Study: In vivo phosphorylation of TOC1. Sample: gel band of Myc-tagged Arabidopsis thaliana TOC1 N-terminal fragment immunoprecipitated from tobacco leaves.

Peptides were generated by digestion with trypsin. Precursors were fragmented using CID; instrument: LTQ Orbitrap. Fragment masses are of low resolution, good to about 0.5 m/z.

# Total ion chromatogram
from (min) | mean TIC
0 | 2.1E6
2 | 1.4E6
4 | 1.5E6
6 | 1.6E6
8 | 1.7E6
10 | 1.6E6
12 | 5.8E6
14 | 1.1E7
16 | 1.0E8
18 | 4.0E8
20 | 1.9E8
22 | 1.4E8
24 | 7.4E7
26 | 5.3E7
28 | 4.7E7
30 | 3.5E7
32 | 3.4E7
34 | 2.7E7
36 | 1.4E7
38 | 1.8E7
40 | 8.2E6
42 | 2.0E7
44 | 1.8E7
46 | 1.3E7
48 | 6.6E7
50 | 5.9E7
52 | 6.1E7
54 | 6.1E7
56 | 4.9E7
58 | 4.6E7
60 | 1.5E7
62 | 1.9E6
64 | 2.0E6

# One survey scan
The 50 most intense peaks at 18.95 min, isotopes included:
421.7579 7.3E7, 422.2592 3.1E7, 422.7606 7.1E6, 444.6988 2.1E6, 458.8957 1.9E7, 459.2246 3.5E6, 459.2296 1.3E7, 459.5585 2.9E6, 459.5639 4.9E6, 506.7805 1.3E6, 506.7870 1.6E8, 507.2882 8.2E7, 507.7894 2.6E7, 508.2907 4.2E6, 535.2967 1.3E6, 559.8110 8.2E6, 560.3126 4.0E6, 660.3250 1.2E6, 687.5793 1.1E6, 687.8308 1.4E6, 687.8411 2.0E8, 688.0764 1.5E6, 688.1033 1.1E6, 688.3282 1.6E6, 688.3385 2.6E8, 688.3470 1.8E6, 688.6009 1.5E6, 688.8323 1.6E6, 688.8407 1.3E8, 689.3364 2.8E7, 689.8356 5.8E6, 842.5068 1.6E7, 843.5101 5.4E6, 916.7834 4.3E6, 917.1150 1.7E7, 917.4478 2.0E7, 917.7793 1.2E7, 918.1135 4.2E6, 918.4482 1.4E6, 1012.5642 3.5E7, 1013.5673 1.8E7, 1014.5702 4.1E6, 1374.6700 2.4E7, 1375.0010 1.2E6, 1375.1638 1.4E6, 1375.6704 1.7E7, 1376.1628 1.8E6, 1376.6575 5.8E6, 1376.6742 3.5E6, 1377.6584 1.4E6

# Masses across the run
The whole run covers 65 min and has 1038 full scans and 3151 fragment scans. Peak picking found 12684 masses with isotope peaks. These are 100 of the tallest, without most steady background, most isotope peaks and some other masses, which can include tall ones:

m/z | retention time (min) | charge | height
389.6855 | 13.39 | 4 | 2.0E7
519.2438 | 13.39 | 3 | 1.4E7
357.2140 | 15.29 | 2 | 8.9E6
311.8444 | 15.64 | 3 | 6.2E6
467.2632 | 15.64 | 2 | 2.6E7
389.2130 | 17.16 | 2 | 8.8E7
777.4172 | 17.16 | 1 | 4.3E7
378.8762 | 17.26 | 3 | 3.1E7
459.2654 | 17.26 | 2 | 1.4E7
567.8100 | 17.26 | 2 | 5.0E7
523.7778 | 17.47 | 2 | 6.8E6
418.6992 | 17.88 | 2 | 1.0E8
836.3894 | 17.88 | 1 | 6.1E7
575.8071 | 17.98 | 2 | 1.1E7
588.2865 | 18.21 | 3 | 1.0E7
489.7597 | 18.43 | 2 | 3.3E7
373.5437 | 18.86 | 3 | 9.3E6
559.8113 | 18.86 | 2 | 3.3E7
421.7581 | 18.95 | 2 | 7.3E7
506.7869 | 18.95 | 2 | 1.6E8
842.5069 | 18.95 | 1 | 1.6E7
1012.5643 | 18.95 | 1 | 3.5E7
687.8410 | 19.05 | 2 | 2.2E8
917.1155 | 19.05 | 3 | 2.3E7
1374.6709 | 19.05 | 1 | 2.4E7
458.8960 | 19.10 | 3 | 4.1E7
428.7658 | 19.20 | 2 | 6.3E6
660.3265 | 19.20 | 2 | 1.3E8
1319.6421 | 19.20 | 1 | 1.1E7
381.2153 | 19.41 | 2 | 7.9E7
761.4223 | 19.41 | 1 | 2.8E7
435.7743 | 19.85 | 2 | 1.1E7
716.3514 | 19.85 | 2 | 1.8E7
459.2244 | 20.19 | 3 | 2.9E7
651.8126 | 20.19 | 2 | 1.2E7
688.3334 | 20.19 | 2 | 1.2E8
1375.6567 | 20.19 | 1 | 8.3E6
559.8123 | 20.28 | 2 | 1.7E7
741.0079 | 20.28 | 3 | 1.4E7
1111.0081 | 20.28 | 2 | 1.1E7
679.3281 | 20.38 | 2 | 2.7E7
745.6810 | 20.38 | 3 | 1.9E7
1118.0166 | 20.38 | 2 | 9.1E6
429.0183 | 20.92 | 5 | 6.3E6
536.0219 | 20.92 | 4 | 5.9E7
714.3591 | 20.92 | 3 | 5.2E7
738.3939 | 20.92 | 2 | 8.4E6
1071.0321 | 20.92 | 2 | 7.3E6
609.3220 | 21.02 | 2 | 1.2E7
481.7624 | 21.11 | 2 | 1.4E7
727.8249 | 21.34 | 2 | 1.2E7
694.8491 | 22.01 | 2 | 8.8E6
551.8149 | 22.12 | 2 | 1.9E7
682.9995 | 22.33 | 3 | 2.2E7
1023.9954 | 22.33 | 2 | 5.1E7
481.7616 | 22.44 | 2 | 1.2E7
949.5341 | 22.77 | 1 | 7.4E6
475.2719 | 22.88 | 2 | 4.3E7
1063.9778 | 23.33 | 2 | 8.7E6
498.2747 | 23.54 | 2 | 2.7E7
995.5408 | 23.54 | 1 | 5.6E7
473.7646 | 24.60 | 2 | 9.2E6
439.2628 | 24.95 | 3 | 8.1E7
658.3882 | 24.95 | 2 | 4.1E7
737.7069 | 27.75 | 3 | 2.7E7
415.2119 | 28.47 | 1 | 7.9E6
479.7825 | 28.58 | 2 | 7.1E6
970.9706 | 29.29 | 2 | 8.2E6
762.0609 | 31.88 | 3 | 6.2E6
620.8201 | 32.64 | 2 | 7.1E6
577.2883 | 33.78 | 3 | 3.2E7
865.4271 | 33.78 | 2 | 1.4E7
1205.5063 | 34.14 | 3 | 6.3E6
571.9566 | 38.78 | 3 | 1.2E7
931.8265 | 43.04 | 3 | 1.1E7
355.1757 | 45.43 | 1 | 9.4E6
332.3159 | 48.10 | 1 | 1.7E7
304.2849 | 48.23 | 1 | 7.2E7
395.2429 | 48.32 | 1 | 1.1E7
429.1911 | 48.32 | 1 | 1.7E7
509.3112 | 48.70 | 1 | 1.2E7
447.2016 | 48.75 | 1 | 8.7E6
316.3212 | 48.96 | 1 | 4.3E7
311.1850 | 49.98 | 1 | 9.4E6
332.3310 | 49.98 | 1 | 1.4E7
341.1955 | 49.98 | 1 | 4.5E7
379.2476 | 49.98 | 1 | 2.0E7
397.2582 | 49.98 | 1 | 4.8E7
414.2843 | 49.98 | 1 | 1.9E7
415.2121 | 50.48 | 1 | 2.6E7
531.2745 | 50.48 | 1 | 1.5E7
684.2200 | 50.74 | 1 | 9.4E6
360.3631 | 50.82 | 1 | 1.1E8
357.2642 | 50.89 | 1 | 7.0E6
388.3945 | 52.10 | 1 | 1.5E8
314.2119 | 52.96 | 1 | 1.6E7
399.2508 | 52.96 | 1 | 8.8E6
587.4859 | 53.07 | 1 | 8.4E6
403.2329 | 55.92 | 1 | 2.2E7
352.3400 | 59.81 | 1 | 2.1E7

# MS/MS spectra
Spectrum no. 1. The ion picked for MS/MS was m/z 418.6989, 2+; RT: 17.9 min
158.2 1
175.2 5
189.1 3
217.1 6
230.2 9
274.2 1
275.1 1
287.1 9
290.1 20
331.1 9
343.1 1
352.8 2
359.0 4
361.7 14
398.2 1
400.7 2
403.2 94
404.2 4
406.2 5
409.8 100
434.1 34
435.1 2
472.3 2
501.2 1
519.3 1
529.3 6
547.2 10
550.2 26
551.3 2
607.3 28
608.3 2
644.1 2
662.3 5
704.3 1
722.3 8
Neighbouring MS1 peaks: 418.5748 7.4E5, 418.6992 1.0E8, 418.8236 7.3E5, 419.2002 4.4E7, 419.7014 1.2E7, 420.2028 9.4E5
Marked peaks: y1 at 175.2, b3 at 230.2, b4 at 287.1, y2 at 290.1, y6-H2O^2 at 352.8, y6^2 at 361.7, y3 at 403.2, y3 iso1 at 404.2, a5 at 406.2, p-H2O^2 at 409.8, b5 at 434.1, b5 iso1 at 435.1, b6-H2O at 529.3, b6 at 547.2, y4 at 550.2, y4 iso1 at 551.3, y5 at 607.3, y5 iso1 at 608.3, b7 at 662.3, y6 at 722.3
Best candidate: GGDGFIDR
P(correct): 0.99

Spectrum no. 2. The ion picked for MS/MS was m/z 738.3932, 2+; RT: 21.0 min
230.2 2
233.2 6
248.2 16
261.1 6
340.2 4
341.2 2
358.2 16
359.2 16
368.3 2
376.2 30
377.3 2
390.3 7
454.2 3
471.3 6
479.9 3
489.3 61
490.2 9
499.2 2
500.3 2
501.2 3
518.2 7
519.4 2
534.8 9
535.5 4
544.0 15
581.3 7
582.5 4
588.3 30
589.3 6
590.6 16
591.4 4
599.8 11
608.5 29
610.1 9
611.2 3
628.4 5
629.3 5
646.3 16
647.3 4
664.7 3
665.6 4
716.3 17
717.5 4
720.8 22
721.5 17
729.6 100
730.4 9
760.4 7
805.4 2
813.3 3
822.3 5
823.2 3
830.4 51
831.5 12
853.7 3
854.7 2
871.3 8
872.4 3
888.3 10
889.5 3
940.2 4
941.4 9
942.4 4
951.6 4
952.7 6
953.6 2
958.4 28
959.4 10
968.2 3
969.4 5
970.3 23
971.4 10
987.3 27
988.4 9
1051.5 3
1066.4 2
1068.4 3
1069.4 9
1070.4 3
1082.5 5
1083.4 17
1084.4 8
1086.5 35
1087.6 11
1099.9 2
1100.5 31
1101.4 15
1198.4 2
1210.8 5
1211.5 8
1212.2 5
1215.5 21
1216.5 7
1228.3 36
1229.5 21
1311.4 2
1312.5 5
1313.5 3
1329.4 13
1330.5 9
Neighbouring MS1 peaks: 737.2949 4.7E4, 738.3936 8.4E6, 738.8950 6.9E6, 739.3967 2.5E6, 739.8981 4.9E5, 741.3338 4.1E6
Marked peaks: y2 at 248.2, b2 at 261.1, y3-H2O at 358.2, y3 at 376.2, y3 iso1 at 377.3, b3 at 390.3, y4 at 489.3, b4-H2O at 500.3, b4-NH3 at 501.2, b4 at 518.2, b4 iso1 at 519.4, y9^2 at 544.0, y5 at 588.3, y5 iso1 at 589.3, y10^2 at 608.5, b5-NH3 at 629.3, b5 at 646.3, b5 iso1 at 647.3, y6 at 716.3, y6 iso1 at 717.5, p-H2O^2 at 729.6, b6 at 760.4, y7-NH3 at 813.3, y7 at 830.4, y7 iso1 at 831.5, b7-NH3 at 871.3, b7-NH3 iso1 at 872.4, b7 at 888.3, b7 iso1 at 889.5, y8-NH3 at 941.4, y8-NH3 iso1 at 942.4, y8 at 958.4, y8 iso1 at 959.4, b8-H2O at 969.4, b8-NH3 at 970.3, b8-NH3 iso1 at 971.4, b8 at 987.3, b8 iso1 at 988.4, y9-NH3 at 1069.4, y9-NH3 iso1 at 1070.4, b9-H2O at 1082.5, b9-NH3 at 1083.4, b9-NH3 iso1 at 1084.4, y9 at 1086.5, y9 iso1 at 1087.6, b9 at 1100.5, b9 iso1 at 1101.4, y10-NH3 at 1198.4, b10-NH3 at 1211.5, y10 at 1215.5, y10 iso1 at 1216.5, b10 at 1228.3, b10 iso1 at 1229.5, b11-NH3 at 1312.5, b11-NH3 iso1 at 1313.5, b11 at 1329.4, b11 iso1 at 1330.5
Best candidate: FLEQQNQVLQTK
P(correct): 0.99

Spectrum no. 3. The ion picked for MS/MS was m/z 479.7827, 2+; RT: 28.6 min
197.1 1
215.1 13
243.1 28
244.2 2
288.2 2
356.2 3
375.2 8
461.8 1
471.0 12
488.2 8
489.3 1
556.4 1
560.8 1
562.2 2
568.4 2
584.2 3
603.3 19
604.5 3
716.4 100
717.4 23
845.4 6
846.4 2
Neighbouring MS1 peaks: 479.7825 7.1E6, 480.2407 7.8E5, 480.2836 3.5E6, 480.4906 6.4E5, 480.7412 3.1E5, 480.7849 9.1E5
Marked peaks: a2 at 215.1, b2 at 243.1, y2 at 288.2, b3 at 356.2, y3 at 375.2, y4 at 488.2, y4 iso1 at 489.3, b5 at 584.2, y5 at 603.3, y5 iso1 at 604.5, y6 at 716.4, y6 iso1 at 717.4, y7 at 845.4, y7 iso1 at 846.4
Best candidate: IELDLSLR
P(correct): 0.99

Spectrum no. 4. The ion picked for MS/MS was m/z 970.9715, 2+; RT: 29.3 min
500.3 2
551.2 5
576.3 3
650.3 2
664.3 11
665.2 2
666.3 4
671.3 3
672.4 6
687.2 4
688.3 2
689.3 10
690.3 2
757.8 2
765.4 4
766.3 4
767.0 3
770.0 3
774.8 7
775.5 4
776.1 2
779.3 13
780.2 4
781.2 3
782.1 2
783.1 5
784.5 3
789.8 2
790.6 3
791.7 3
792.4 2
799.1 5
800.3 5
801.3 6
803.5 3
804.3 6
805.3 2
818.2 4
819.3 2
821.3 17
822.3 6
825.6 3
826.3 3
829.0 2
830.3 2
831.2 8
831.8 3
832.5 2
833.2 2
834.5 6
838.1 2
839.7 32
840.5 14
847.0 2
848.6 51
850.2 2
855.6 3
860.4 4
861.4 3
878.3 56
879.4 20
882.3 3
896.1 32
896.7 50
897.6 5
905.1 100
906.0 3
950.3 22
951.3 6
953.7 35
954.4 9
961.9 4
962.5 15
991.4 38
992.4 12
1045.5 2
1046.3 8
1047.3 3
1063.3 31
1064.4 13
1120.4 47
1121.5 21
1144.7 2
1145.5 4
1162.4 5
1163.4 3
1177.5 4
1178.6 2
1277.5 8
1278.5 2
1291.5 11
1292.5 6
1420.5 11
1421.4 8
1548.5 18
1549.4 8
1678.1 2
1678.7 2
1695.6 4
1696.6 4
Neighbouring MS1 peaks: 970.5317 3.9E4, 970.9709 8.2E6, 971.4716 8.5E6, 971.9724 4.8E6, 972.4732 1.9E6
Marked peaks: b5 at 551.2, y5 at 650.3, b6 at 664.3, b6 iso1 at 665.2, b7 at 779.3, b7 iso1 at 780.2, y7-NH3 at 804.3, y7-NH3 iso1 at 805.3, y7 at 821.3, y7 iso1 at 822.3, b15^2 at 848.6, b8-H2O at 860.4, b8 at 878.3, b8 iso1 at 879.4, b16^2 at 905.1, y8 at 950.3, y8 iso1 at 951.3, b9 at 991.4, b9 iso1 at 992.4, y9-NH3 at 1046.3, y9-NH3 iso1 at 1047.3, y9 at 1063.3, y9 iso1 at 1064.4, b10 at 1120.4, b10 iso1 at 1121.5, y10-NH3 at 1145.5, y10 at 1162.4, y10 iso1 at 1163.4, b11 at 1177.5, b11 iso1 at 1178.6, y11 at 1277.5, y11 iso1 at 1278.5, b12 at 1291.5, b12 iso1 at 1292.5, b13 at 1420.5, b13 iso1 at 1421.4, b14 at 1548.5, b14 iso1 at 1549.4, b15-NH3 at 1678.7
Best candidate: LGEHNIDVLEGNEQFIN
P(correct): 0.99

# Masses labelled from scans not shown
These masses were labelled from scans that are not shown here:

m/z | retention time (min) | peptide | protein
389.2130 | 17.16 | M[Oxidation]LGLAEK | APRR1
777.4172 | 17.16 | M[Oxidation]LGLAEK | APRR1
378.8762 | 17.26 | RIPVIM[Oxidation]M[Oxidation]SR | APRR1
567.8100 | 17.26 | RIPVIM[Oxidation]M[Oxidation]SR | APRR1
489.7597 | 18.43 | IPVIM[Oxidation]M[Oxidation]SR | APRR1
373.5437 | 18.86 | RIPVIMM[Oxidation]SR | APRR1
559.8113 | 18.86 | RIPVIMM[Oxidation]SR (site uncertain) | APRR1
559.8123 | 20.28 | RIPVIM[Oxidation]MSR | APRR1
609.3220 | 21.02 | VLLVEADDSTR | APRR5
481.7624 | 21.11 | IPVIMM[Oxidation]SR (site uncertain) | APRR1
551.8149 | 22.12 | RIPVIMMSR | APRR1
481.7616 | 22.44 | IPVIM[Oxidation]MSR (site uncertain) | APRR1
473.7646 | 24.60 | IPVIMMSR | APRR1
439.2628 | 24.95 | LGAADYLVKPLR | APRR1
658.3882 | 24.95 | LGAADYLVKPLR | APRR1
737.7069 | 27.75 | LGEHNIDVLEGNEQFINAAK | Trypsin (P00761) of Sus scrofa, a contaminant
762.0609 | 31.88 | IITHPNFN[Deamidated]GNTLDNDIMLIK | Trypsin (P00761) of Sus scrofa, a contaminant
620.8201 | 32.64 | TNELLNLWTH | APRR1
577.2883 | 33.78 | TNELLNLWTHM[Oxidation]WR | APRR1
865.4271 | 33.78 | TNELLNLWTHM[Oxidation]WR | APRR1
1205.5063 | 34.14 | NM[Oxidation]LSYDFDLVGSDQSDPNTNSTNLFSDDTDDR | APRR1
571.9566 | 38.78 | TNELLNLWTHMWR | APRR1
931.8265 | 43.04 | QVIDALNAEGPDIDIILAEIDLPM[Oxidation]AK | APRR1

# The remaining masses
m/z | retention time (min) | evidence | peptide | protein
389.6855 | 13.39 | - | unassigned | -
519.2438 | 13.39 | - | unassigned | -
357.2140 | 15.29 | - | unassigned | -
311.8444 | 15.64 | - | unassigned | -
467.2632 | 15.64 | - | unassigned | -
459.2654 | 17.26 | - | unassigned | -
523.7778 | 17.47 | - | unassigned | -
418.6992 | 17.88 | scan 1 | GGDGFIDR | APRR1
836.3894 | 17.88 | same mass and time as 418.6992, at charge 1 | GGDGFIDR | APRR1
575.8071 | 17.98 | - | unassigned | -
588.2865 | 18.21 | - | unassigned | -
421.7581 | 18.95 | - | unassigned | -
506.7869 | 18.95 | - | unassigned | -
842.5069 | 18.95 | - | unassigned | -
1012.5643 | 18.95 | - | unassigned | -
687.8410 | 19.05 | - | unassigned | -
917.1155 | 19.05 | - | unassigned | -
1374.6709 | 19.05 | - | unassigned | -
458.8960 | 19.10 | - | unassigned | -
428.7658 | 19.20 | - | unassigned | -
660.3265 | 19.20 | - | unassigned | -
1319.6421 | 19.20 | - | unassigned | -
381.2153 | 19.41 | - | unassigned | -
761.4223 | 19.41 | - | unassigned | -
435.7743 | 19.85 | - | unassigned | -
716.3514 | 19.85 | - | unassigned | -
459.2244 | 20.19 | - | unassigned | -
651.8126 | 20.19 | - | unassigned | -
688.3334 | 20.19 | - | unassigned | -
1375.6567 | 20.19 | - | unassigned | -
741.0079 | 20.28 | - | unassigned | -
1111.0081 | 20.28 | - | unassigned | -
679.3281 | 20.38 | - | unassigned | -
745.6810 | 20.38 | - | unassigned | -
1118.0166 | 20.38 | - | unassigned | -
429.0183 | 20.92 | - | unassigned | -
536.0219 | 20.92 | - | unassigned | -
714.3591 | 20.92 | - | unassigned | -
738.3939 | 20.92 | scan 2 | FLEQQNQVLQTK | KRT1 of Homo sapiens (or a close relative), a contaminant
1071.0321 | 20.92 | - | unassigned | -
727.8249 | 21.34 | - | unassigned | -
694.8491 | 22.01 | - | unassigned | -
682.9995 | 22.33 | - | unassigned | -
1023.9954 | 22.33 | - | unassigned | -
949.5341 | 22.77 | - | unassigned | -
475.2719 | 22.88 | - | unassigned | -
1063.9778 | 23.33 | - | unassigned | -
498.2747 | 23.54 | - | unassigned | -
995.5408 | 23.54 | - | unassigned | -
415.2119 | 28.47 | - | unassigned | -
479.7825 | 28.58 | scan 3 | IELDLSLR | APRR5
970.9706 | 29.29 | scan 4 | LGEHNIDVLEGNEQFIN | Trypsin (P00761) of Sus scrofa, a contaminant
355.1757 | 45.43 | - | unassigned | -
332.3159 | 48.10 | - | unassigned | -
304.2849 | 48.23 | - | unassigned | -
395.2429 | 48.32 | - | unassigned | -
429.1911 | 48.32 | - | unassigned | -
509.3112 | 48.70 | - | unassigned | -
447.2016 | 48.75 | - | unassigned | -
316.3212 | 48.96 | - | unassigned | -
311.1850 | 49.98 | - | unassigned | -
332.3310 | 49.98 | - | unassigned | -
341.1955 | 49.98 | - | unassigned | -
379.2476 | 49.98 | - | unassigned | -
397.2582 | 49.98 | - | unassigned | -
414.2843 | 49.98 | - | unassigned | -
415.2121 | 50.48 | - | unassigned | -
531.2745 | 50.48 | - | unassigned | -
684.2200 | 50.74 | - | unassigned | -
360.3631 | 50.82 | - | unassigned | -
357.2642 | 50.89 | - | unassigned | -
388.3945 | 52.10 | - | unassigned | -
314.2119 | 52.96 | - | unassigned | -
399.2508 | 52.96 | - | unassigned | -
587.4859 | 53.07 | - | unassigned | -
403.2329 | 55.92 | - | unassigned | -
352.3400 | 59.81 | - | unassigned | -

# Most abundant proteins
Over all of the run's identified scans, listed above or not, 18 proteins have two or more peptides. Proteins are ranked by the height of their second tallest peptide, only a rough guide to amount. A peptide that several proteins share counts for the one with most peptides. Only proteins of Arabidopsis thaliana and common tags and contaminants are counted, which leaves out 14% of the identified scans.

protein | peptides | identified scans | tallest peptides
Two-component response regulator-like APRR1 (APRR1, Q9LKL2) | 37 | 208 | 1.6E8 1.0E8 8.8E7
Trypsin (P00761, Sus scrofa), a common contaminant | 13 | 45 | 7.3E7 5.7E7 2.7E7
Two-component response regulator-like APRR5 (APRR5, Q6LA42) | 14 | 35 | 1.2E7 7.1E6 5.3E6
Keratin, type II cytoskeletal 1 (KRT1, P04264, Homo sapiens), a common contaminant | 33 | 55 | 8.4E6 6.0E6 6.0E6
Green fluorescent protein (GFP, P42212, Aequorea victoria) | 9 | 25 | 4.8E6 2.6E6 1.8E6
Heat shock protein 90-2 (HSP90-2, P55737) | 13 | 24 | 3.3E6 2.5E6 2.1E6
Keratin, type I cytoskeletal 10 (KRT10, P13645, Homo sapiens), a common contaminant | 23 | 35 | 2.7E6 2.3E6 2.0E6
Keratin, type I cytoskeletal 9 (KRT9, P35527, Homo sapiens), a common contaminant | 21 | 28 | 4.6E6 2.3E6 1.8E6
Keratin, type II cytoskeletal 2 epidermal (KRT2, P35908, Homo sapiens), a common contaminant | 16 | 22 | 1.9E6 1.5E6 1.4E6
Transketolase-1, chloroplastic (TKL-1, Q8RWV0) | 5 | 8 | 2.1E6 1.4E6 1.2E6
Alpha-S1-casein (CSN1S1, P02662, Bos taurus), a common contaminant | 7 | 12 | 1.2E6 9.2E5 6.4E5
Alpha-S2-casein (CSN1S2, P02663, Bos taurus), a common contaminant | 3 | 3 | 6.4E5 6.3E5 3.4E5
Keratin, type II cytoskeletal 5 (KRT5, P13647, Homo sapiens), a common contaminant | 6 | 6 | 4.5E5 4.4E5 3.9E5
Heat shock protein 90-5, chloroplastic (HSP90-5, Q9SIF2) | 2 | 4 | 3.3E5 1.5E5
Heat shock 70 kDa protein BIP1 (BIP1, Q9LKR3) (or a close relative) | 3 | 3 | 2.9E5 1.4E5 5.9E4
Keratin, type I cytoskeletal 16 (KRT16, P08779, Homo sapiens), a common contaminant | 2 | 2 | 3.9E5 1.1E5
Acetyl-coenzyme A synthetase, chloroplastic/glyoxysomal (ACS, B9DGD6) | 2 | 2 | 1.1E5 5.8E4
Ribulose bisphosphate carboxylase large chain (rbcL, A0A8F5V8I7) | 2 | 2 | 1.8E5 9300